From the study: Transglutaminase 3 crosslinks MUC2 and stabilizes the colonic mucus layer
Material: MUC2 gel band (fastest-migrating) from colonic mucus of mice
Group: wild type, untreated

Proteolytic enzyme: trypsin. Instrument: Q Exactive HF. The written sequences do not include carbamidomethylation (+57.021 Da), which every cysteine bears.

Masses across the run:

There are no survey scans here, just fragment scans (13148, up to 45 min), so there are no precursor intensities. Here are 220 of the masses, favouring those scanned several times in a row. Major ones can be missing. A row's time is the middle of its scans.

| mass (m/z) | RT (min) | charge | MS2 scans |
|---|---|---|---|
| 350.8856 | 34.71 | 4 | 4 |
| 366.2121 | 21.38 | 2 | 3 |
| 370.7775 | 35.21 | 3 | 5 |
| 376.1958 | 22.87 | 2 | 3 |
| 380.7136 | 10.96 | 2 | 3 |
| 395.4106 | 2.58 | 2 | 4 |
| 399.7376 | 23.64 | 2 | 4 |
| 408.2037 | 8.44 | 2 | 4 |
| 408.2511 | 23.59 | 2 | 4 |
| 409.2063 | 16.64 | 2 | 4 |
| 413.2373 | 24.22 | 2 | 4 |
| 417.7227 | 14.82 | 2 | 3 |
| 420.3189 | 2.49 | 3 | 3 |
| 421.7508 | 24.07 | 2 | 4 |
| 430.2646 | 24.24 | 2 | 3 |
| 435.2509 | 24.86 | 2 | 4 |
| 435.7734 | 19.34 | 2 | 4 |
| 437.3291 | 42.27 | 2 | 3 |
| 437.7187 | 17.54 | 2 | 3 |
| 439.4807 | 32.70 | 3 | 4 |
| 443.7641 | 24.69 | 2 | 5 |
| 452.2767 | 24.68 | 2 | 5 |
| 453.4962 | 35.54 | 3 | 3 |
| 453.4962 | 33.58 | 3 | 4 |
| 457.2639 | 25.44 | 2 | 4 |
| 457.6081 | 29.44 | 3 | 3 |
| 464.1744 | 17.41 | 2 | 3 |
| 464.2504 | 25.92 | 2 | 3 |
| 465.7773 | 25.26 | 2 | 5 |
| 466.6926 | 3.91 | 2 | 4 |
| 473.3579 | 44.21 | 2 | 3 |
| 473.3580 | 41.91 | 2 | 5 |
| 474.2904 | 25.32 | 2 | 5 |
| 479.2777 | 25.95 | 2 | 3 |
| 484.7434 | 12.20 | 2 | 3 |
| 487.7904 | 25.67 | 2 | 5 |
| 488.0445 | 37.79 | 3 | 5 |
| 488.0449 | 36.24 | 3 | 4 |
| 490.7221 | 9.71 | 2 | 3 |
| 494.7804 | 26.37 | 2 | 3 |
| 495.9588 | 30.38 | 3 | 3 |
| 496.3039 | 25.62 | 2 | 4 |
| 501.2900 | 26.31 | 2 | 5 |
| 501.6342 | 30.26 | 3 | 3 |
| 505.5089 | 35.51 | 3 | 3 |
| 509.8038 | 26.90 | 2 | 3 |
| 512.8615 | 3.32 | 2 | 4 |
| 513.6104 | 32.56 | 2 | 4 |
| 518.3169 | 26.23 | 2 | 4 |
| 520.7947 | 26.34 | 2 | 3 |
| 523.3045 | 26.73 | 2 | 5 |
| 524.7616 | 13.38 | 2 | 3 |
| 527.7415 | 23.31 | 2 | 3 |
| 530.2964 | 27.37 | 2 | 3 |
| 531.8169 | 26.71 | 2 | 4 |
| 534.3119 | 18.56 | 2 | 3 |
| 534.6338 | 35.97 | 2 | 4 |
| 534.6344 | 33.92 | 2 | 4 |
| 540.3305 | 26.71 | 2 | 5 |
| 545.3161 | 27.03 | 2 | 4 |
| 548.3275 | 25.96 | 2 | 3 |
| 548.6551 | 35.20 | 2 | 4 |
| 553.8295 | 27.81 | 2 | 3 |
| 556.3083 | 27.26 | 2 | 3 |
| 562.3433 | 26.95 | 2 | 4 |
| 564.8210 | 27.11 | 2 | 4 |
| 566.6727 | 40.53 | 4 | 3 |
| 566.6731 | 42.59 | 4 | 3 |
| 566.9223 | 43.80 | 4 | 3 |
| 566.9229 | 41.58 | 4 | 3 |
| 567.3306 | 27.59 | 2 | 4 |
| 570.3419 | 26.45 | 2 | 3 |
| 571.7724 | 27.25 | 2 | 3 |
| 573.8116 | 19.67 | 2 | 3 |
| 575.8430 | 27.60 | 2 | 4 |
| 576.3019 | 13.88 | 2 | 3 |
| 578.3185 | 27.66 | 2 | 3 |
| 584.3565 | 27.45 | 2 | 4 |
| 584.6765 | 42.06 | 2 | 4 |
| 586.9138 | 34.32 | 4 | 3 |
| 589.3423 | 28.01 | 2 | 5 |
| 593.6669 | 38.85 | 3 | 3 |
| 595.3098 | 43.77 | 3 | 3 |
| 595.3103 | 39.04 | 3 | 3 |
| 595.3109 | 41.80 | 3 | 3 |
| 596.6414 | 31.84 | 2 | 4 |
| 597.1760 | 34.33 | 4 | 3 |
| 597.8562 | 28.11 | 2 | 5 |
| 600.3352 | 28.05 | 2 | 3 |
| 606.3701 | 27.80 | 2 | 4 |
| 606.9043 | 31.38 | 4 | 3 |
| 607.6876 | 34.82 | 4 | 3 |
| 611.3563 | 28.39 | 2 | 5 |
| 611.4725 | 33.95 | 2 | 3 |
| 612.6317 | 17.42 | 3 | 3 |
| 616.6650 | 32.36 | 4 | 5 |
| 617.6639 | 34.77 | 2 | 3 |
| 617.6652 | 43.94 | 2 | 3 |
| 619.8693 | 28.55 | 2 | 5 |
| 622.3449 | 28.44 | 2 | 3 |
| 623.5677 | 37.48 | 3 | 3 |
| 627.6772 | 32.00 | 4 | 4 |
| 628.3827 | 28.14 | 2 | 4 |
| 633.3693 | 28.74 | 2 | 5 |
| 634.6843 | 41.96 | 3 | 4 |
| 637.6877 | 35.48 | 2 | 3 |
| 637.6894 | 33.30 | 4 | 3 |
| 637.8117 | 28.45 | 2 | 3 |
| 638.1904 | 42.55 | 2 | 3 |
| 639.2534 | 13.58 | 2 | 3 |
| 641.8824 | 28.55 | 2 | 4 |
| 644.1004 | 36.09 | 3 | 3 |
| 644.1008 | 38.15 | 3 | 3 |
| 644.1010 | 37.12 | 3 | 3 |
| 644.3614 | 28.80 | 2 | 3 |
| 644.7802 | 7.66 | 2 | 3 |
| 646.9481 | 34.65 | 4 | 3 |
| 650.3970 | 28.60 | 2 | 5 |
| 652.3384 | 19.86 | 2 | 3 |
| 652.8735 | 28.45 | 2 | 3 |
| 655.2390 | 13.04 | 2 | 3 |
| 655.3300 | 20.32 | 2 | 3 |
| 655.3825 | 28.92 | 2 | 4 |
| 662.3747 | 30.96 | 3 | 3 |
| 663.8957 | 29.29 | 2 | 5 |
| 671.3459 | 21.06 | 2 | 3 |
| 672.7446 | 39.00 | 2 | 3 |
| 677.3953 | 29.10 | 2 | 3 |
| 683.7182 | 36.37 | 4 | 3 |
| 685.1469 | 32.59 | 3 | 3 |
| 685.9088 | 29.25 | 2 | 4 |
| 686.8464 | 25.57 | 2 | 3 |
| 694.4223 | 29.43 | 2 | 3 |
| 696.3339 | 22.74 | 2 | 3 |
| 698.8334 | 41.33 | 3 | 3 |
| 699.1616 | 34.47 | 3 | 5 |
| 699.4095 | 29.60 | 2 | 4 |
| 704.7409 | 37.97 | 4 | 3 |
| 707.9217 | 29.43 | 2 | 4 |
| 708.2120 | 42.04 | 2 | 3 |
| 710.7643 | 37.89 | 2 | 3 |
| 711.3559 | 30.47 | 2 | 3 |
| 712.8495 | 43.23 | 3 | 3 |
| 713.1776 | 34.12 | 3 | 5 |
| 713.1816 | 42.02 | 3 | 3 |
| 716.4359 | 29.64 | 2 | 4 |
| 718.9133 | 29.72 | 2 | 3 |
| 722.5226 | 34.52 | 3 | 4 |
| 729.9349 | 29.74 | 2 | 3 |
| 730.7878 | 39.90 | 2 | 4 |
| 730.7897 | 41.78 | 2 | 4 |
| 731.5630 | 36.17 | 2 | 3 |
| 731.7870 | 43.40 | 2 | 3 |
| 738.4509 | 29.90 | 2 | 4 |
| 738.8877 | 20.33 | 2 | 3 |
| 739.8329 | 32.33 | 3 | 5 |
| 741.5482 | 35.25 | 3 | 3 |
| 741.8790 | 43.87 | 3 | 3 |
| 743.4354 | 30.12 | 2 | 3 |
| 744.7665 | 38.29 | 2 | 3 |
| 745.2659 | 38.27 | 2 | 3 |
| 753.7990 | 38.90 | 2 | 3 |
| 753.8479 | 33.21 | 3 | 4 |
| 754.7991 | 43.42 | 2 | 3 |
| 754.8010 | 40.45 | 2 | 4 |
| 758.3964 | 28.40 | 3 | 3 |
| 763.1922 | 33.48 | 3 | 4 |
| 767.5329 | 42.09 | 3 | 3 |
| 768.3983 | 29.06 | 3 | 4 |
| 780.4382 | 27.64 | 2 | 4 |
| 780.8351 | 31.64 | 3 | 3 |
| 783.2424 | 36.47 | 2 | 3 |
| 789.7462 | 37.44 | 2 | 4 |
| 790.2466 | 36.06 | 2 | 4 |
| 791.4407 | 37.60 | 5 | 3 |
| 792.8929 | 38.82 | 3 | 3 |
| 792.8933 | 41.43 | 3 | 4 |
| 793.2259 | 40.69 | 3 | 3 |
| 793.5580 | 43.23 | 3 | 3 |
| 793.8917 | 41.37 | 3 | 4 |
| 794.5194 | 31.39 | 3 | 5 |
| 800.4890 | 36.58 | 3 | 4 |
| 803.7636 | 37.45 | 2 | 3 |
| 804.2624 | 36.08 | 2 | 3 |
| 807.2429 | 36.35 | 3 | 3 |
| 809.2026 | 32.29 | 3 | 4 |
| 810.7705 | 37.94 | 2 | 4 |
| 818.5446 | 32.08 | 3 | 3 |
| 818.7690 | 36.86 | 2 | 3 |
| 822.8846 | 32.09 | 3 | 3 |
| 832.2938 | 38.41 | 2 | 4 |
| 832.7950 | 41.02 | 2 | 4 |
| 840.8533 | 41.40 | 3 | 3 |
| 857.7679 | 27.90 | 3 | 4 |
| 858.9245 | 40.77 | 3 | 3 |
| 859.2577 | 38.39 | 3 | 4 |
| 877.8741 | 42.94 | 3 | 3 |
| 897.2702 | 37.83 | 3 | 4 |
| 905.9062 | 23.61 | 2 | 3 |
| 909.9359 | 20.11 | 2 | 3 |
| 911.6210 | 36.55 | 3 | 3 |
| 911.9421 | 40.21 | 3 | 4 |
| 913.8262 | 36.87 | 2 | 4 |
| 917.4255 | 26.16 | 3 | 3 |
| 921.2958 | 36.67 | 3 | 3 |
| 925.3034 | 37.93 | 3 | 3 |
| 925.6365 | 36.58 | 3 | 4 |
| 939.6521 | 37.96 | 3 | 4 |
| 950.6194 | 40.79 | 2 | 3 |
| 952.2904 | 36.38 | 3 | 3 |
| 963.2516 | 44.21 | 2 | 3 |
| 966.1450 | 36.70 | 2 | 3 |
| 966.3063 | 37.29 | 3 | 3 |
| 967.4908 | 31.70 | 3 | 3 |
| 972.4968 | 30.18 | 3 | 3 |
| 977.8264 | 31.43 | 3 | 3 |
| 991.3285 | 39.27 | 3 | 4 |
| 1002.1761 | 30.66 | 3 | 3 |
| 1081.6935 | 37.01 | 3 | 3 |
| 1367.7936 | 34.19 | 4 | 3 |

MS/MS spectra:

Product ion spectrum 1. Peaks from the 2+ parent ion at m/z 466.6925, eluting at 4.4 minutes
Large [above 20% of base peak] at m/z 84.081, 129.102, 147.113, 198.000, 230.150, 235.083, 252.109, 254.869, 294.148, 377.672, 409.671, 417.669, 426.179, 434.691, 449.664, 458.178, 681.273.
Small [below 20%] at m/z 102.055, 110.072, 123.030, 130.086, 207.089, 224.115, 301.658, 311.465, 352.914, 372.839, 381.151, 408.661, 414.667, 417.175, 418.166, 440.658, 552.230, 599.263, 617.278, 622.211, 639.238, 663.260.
Assignments: 84.08 = immonium K-NH3 | 102.06 = immonium E | 110.07 = immonium H | 129.10 = y1-H2O+ | 130.09 = y1-NH3+ | 147.11 = y1+ | 224.12 = a2+ | 230.15 = y2-CH4SO+ | 235.08 = b2-NH3+ | 252.11 = b2+ | 294.15 = y2+ | 377.67 = y6-CH4SO++ | 381.15 = b3+ | 409.67 = y6++ | 434.69 = p-CH4SO++ | 458.18 = p-NH3++ | 552.23 = y4+ | 617.28 = y5-CH4SO+ | 622.21 = b5-NH3+ | 639.24 = b5+ | 663.26 = y5-H2O+ | 681.27 = y5+
Interpretation: NHEEEM[Oxidation]K
Est. probability: 99%
Protein: Keratin, type I cytoskeletal 10 (KRT10, P13645, Homo sapiens) (or a close relative), a common contaminant

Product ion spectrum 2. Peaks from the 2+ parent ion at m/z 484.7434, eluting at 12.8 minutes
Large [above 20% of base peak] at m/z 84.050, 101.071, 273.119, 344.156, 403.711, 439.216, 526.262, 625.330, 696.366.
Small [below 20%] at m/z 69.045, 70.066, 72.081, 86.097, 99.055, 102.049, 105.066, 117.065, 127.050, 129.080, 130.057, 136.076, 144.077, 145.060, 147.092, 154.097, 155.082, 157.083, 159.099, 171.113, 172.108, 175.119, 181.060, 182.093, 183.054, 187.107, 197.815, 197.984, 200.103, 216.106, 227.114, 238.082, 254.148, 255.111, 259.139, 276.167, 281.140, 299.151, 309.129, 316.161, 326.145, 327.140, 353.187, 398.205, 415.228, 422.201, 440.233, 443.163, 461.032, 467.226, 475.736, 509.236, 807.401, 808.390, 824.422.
Assignments: 72.08 = immonium V | 101.07 = immonium Q | 117.07 = a2+ | 127.05 = b2-H2O+ | 136.08 = immonium Y | 145.06 = b2+ | 171.11 = int. AV | 172.11 = int. QA-CO | 175.12 = y1+ | 187.11 = int. VS | 200.10 = int. QA | 255.11 = b3-H2O+ | 259.14 = y2-NH3+ | 273.12 = b3+ | 276.17 = y2+ | 316.16 = a4+ | 326.15 = b4-H2O+ | 344.16 = b4+ | 403.71 = y7-H2O++ | 422.20 = y3-NH3+ | 475.74 = p-H2O++ | 509.24 = y4-NH3+ | 526.26 = y4+ | 625.33 = y5+ | 696.37 = y6+ | 807.40 = y7-NH3+ | 824.42 = y7+
Interpretation: GSQAVSYTR
Est. probability: 99%
Protein: Mucin-2 (Fcgbp, E9Q9C6)

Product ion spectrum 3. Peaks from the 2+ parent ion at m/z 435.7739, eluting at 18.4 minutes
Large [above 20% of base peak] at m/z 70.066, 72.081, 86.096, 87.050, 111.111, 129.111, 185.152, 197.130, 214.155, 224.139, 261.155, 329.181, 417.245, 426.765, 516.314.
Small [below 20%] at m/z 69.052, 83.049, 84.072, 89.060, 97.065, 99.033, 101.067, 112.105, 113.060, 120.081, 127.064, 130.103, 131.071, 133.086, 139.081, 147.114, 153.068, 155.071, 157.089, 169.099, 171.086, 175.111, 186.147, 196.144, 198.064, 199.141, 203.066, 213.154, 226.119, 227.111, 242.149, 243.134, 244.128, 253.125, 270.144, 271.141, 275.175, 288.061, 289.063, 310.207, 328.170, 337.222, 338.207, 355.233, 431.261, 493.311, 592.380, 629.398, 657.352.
Assignments: 72.08 = immonium V | 86.10 = immonium L/I | 147.11 = y1+ | 214.16 = a2+ | 224.14 = b2-H2O+ | 242.15 = b2+ | 244.13 = y2-NH3+ | 261.16 = y2+ | 271.14 = int. GVN | 337.22 = b3-H2O+ | 338.21 = b3-NH3+ | 355.23 = b3+ | 417.25 = y4+ | 426.77 = p-H2O++ | 493.31 = b5-H2O+ | 516.31 = y5+ | 592.38 = b6-H2O+ | 629.40 = y6+
Interpretation: QLIVGVNK
Est. probability: 95%
Protein: Elongation factor 1-alpha 1 (Eef1a1, P10126) (or a close relative)

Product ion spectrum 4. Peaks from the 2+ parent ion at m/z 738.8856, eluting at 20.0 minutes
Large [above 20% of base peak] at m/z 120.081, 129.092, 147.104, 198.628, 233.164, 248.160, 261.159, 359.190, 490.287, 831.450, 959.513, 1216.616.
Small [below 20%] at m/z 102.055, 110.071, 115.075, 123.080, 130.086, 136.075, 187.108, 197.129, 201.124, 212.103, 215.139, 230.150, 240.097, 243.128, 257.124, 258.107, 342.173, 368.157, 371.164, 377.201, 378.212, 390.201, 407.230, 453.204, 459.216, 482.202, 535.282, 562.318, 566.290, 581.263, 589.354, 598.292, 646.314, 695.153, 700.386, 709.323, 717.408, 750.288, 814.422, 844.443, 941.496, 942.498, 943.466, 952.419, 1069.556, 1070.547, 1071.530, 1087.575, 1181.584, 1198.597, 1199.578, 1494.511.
Assignments: 102.06 = immonium E | 120.08 = immonium F | 130.09 = y1-NH3+ | 230.15 = y2-H2O+ | 233.16 = a2+ | 240.10 = int. EQ-H2O | 248.16 = y2+ | 257.12 = int. QQ | 258.11 = int. EQ | 261.16 = b2+ | 359.19 = y3-H2O+ | 371.16 = int. QQN | 377.20 = y3+ | 390.20 = b3+ | 407.23 = y7-H2O++ | 490.29 = y4+ | 535.28 = y9-H2O++ | 589.35 = y5+ | 646.31 = b5+ | 700.39 = y6-NH3+ | 717.41 = y6+ | 814.42 = y7-NH3+ | 831.45 = y7+ | 941.50 = y8-H2O+ | 942.50 = y8-NH3+ | 959.51 = y8+ | 1069.56 = y9-H2O+ | 1070.55 = y9-NH3+ | 1087.58 = y9+ | 1198.60 = y10-H2O+ | 1199.58 = y10-NH3+ | 1216.62 = y10+
Interpretation: FLEQQNQVLETK
Est. probability: 99%
Protein: Keratin, type II cytoskeletal 72 (Krt72, Q6IME9) (or a close relative), a common contaminant

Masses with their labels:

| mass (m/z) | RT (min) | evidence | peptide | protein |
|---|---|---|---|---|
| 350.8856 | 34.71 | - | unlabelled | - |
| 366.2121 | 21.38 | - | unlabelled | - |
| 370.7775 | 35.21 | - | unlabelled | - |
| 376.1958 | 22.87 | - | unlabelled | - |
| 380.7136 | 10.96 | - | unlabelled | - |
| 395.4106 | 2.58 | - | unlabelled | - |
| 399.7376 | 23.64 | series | probably an ethoxylated polymer, one of a series 44.026 Da apart in neutral mass | - |
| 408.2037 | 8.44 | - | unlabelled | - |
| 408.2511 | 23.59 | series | probably an ethoxylated polymer, one of a series 44.026 Da apart in neutral mass | - |
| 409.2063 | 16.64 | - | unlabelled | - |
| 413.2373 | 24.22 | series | probably an ethoxylated polymer, one of a series 44.026 Da apart in neutral mass | - |
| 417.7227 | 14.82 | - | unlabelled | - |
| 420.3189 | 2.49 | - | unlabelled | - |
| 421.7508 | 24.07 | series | probably an ethoxylated polymer, one of a series 44.026 Da apart in neutral mass | - |
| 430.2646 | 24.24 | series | probably an ethoxylated polymer, one of a series 44.026 Da apart in neutral mass | - |
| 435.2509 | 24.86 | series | probably an ethoxylated polymer, one of a series 44.026 Da apart in neutral mass | - |
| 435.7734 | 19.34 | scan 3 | QLIVGVNK | Eef1a1 (or a close relative) |
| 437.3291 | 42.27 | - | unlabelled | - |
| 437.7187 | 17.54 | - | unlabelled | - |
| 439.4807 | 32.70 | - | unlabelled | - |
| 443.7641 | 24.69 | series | probably an ethoxylated polymer, one of a series 44.026 Da apart in neutral mass | - |
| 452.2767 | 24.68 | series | probably an ethoxylated polymer, one of a series 44.026 Da apart in neutral mass | - |
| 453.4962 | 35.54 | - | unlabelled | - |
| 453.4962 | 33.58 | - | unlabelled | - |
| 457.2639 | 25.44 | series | probably an ethoxylated polymer, one of a series 44.026 Da apart in neutral mass | - |
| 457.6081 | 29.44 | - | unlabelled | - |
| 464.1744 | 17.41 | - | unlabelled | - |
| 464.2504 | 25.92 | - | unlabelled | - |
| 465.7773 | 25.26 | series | probably an ethoxylated polymer, one of a series 44.026 Da apart in neutral mass | - |
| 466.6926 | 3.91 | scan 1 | NHEEEM[Oxidation]K | KRT10 of Homo sapiens (or a close relative), a contaminant |
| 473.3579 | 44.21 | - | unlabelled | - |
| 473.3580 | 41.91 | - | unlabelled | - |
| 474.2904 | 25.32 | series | probably an ethoxylated polymer, one of a series 44.026 Da apart in neutral mass | - |
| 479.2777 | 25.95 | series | probably an ethoxylated polymer, one of a series 44.026 Da apart in neutral mass | - |
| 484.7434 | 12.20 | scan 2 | GSQAVSYTR | Fcgbp |
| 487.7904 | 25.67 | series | probably an ethoxylated polymer, one of a series 44.026 Da apart in neutral mass | - |
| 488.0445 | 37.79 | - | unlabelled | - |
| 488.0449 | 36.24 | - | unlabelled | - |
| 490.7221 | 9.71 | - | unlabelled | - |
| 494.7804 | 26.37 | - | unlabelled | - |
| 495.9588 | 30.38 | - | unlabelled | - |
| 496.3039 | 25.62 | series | probably an ethoxylated polymer, one of a series 44.026 Da apart in neutral mass | - |
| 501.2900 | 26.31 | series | probably an ethoxylated polymer, one of a series 44.026 Da apart in neutral mass | - |
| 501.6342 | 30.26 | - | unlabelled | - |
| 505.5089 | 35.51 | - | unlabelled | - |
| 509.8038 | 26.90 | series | probably an ethoxylated polymer, one of a series 44.026 Da apart in neutral mass | - |
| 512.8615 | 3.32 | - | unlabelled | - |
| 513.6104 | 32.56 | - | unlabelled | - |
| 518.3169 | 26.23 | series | probably an ethoxylated polymer, one of a series 44.026 Da apart in neutral mass | - |
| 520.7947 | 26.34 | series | probably an ethoxylated polymer, one of a series 44.026 Da apart in neutral mass | - |
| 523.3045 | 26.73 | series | probably an ethoxylated polymer, one of a series 44.026 Da apart in neutral mass | - |
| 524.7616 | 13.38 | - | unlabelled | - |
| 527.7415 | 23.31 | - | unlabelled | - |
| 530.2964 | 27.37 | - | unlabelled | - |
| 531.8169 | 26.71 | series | probably an ethoxylated polymer, one of a series 44.026 Da apart in neutral mass | - |
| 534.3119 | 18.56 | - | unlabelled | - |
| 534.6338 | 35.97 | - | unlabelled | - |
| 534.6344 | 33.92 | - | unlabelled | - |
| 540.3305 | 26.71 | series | probably an ethoxylated polymer, one of a series 44.026 Da apart in neutral mass | - |
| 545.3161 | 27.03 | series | probably an ethoxylated polymer, one of a series 44.026 Da apart in neutral mass | - |
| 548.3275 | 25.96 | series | probably an ethoxylated polymer, one of a series 44.026 Da apart in neutral mass | - |
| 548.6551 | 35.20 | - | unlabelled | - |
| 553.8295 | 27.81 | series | probably an ethoxylated polymer, one of a series 44.026 Da apart in neutral mass | - |
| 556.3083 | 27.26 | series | probably an ethoxylated polymer, one of a series 44.026 Da apart in neutral mass | - |
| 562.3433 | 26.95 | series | probably an ethoxylated polymer, one of a series 44.026 Da apart in neutral mass | - |
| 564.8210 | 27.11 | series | probably an ethoxylated polymer, one of a series 44.026 Da apart in neutral mass | - |
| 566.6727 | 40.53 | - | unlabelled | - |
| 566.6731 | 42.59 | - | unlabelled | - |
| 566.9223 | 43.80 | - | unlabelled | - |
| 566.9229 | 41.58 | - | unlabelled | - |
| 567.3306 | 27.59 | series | probably an ethoxylated polymer, one of a series 44.026 Da apart in neutral mass | - |
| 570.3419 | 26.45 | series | probably an ethoxylated polymer, one of a series 44.026 Da apart in neutral mass | - |
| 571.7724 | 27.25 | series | probably an ethoxylated polymer, one of a series 44.026 Da apart in neutral mass | - |
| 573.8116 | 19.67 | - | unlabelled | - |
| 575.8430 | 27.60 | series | probably an ethoxylated polymer, one of a series 44.026 Da apart in neutral mass | - |
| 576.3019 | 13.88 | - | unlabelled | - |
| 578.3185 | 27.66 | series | probably an ethoxylated polymer, one of a series 44.026 Da apart in neutral mass | - |
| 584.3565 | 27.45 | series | probably an ethoxylated polymer, one of a series 44.026 Da apart in neutral mass | - |
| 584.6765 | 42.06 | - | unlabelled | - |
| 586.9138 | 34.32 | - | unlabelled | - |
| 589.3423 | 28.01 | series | probably an ethoxylated polymer, one of a series 44.026 Da apart in neutral mass | - |
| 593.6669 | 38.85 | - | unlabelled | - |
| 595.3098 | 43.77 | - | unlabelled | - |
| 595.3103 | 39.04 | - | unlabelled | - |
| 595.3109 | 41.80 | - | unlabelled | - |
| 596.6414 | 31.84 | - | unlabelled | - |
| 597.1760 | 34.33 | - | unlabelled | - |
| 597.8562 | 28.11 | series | probably an ethoxylated polymer, one of a series 44.026 Da apart in neutral mass | - |
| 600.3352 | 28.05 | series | probably an ethoxylated polymer, one of a series 44.026 Da apart in neutral mass | - |
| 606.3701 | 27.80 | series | probably an ethoxylated polymer, one of a series 44.026 Da apart in neutral mass | - |
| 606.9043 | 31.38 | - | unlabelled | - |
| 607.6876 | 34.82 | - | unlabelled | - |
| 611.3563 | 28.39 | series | probably an ethoxylated polymer, one of a series 44.026 Da apart in neutral mass | - |
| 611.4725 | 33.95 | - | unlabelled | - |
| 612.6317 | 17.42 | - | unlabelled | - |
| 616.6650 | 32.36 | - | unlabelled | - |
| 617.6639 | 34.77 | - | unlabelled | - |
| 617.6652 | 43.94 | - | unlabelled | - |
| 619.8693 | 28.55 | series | probably an ethoxylated polymer, one of a series 44.026 Da apart in neutral mass | - |
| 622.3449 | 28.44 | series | probably an ethoxylated polymer, one of a series 44.026 Da apart in neutral mass | - |
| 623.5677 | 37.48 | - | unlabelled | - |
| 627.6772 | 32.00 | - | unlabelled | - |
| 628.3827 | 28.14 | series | probably an ethoxylated polymer, one of a series 44.026 Da apart in neutral mass | - |
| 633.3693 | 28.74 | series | probably an ethoxylated polymer, one of a series 44.026 Da apart in neutral mass | - |
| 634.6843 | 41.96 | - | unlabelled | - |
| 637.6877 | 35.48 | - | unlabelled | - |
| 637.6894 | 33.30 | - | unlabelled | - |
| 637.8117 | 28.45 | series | probably an ethoxylated polymer, one of a series 44.026 Da apart in neutral mass | - |
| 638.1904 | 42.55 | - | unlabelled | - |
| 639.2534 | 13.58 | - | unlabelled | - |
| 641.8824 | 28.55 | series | probably an ethoxylated polymer, one of a series 44.026 Da apart in neutral mass | - |
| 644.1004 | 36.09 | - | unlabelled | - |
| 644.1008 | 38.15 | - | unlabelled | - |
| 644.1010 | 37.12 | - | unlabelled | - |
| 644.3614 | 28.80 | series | probably an ethoxylated polymer, one of a series 44.026 Da apart in neutral mass | - |
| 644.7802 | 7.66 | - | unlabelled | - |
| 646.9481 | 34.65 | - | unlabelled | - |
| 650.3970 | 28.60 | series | probably an ethoxylated polymer, one of a series 44.026 Da apart in neutral mass | - |
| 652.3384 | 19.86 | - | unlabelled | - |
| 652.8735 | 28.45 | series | probably an ethoxylated polymer, one of a series 44.026 Da apart in neutral mass | - |
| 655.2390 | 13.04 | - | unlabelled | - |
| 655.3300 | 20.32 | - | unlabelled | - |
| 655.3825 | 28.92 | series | probably an ethoxylated polymer, one of a series 44.026 Da apart in neutral mass | - |
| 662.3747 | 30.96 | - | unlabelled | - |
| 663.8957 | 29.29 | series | probably an ethoxylated polymer, one of a series 44.026 Da apart in neutral mass | - |
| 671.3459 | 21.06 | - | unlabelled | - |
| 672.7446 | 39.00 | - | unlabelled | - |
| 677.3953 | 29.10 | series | probably an ethoxylated polymer, one of a series 44.026 Da apart in neutral mass | - |
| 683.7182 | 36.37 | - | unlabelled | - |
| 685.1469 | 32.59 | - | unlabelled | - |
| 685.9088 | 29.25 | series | probably an ethoxylated polymer, one of a series 44.026 Da apart in neutral mass | - |
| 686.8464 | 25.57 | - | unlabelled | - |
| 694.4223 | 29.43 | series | probably an ethoxylated polymer, one of a series 44.026 Da apart in neutral mass | - |
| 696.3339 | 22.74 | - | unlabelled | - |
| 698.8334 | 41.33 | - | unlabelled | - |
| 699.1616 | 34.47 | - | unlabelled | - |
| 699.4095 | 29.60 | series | probably an ethoxylated polymer, one of a series 44.026 Da apart in neutral mass | - |
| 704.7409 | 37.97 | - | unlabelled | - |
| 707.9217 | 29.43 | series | probably an ethoxylated polymer, one of a series 44.026 Da apart in neutral mass | - |
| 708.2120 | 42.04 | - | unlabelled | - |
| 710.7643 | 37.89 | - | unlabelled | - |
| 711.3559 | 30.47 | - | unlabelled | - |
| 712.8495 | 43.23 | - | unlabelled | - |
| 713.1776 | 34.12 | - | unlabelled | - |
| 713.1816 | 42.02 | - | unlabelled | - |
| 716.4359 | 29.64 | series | probably an ethoxylated polymer, one of a series 44.026 Da apart in neutral mass | - |
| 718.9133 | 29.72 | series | probably an ethoxylated polymer, one of a series 44.026 Da apart in neutral mass | - |
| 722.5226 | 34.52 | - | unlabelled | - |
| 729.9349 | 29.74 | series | probably an ethoxylated polymer, one of a series 44.026 Da apart in neutral mass | - |
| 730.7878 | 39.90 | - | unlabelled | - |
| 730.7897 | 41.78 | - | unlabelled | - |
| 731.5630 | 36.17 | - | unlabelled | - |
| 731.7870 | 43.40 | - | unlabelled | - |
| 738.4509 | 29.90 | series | probably an ethoxylated polymer, one of a series 44.026 Da apart in neutral mass | - |
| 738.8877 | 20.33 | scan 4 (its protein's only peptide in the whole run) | FLEQQNQVLETK | Krt72 (or a close relative), a contaminant (rests on one peptide) |
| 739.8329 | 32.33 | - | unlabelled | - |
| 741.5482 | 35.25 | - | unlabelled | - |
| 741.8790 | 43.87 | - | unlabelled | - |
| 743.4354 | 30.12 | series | probably an ethoxylated polymer, one of a series 44.026 Da apart in neutral mass | - |
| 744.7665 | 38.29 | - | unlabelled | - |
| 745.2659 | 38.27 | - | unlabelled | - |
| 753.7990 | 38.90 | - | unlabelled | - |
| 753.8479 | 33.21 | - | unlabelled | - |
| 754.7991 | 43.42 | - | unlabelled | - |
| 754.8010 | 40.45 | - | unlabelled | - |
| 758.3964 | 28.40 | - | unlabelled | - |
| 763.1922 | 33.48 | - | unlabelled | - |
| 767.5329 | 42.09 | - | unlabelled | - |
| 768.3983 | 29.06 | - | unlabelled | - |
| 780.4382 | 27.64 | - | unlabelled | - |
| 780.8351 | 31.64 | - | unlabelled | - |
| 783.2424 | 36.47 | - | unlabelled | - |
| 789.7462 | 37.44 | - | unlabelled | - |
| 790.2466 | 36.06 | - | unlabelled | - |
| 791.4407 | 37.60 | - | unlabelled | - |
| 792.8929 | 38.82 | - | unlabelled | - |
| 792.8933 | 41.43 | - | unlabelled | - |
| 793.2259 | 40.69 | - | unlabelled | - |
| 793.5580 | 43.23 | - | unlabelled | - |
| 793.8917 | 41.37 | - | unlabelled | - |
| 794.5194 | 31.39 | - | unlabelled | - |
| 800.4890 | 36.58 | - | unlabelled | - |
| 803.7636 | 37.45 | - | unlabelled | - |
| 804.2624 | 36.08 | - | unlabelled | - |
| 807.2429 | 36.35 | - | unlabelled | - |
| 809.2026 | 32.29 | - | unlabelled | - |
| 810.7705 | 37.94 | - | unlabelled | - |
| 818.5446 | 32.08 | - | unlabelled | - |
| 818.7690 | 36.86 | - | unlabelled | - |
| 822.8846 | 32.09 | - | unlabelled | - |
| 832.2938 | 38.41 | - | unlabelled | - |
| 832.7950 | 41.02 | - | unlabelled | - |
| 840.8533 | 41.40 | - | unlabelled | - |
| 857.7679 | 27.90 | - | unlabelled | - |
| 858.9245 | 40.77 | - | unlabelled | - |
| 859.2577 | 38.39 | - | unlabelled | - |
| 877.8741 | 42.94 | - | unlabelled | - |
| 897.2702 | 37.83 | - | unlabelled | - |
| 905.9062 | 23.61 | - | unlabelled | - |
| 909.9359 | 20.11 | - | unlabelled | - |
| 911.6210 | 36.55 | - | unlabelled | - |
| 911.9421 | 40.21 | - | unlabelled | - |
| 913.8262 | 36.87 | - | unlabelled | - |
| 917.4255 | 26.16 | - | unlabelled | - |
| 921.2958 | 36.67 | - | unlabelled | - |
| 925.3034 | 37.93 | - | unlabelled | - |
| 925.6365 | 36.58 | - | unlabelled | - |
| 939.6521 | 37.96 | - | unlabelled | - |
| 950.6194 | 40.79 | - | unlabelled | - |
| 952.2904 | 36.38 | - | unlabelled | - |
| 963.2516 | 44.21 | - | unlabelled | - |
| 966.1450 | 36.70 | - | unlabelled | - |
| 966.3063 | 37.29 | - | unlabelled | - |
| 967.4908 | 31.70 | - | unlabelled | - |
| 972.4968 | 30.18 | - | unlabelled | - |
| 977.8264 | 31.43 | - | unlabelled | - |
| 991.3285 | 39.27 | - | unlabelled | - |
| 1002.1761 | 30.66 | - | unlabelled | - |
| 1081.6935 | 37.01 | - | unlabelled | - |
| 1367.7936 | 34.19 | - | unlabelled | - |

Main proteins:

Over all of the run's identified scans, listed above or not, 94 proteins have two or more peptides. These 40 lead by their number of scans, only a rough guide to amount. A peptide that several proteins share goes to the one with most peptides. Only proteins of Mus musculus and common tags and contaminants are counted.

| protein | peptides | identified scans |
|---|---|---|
| Mucin-2 (Muc2, Q80Z19) | 79 | 113 |
| Plectin (Plec, Q9QXS1) | 53 | 53 |
| Mucin-2 (Fcgbp, E9Q9C6) | 36 | 39 |
| Keratin, type II cytoskeletal 1 (KRT1, P04264, Homo sapiens), a common contaminant | 27 | 33 |
| Keratin, type I cytoskeletal 10 (KRT10, P13645, Homo sapiens), a common contaminant | 25 | 31 |
| Keratin, type II cytoskeletal 2 epidermal (KRT2, P35908, Homo sapiens), a common contaminant | 23 | 28 |
| Keratin, type II cytoskeletal 8 (Krt8, P11679) | 21 | 26 |
| Keratin, type I cytoskeletal 19 (Krt19, P19001) | 19 | 23 |
| Albumin (Alb, P07724) | 17 | 21 |
| Trypsin (P00761, Sus scrofa), a common contaminant | 9 | 18 |
| Spectrin alpha chain, non-erythrocytic 1 (Sptan1, P16546) | 17 | 17 |
| AHNAK nucleoprotein (Ahnak, E9Q616) | 17 | 17 |
| Keratin, type I cytoskeletal 9 (KRT9, P35527, Homo sapiens), a common contaminant | 13 | 17 |
| Albumin (ALB, P02769, Bos taurus), a common contaminant | 14 | 16 |
| Myosin-14 (Myh14, Q6URW6) | 15 | 15 |
| Ribosome-binding protein 1 (Rrbp1, Q99PL5) | 13 | 13 |
| Filamin-A (Flna, Q8BTM8) | 12 | 13 |
| Keratin, type I cytoskeletal 20 (Krt20, Q9D312) | 10 | 13 |
| Hornerin (HRNR, Q86YZ3, Homo sapiens), a common contaminant | 9 | 12 |
| Spectrin beta chain, non-erythrocytic 1 (Sptbn1, Q62261) | 11 | 11 |
| Galectin-4 (Lgals4, Q8K419) | 7 | 11 |
| Epiplakin (Eppk1, Q8R0W0) | 10 | 10 |
| Desmoplakin (Dsp, E9Q557) | 9 | 9 |
| Calcium-activated chloride channel regulator 1 (Clca1, Q9D7Z6) | 9 | 9 |
| Mucin-4 (Muc4, Q8JZM8) | 8 | 9 |
| Transgelin (Tagln, P37804) | 8 | 8 |
| Clathrin heavy chain 1 (Cltc, Q68FD5) | 8 | 8 |
| Heterogeneous nuclear ribonucleoproteins A2/B1 (Hnrnpa2b1, O88569) | 7 | 8 |
| Heterogeneous nuclear ribonucleoprotein U (Hnrnpu, Q8VEK3) | 7 | 7 |
| Elongation factor 1-alpha 1 (Eef1a1, P10126) | 7 | 7 |
| Histone H1.3 (H1-3, P43277) | 7 | 7 |
| Golgb1 protein (Golgb1, B2RWW2) | 7 | 7 |
| Actin, cytoplasmic 2 (Actg1, P63260) (or a close relative) | 6 | 6 |
| Tubulin beta-4B chain (Tubb4b, P68372) | 6 | 6 |
| SWI/SNF complex subunit SMARCC2 (Smarcc2, Q6PDG5) | 6 | 6 |
| Annexin A11 (Anxa11, P97384) | 6 | 6 |
| Keratin, type I cytoskeletal 18 (Krt18, P05784) | 6 | 6 |
| Catenin beta-1 (Ctnnb1, Q02248) | 6 | 6 |
| Histone H2B type 1-F/J/L (H2bc7, P10853) (or a close relative) | 5 | 5 |
| Villin-1 (Vil1, Q62468) | 5 | 5 |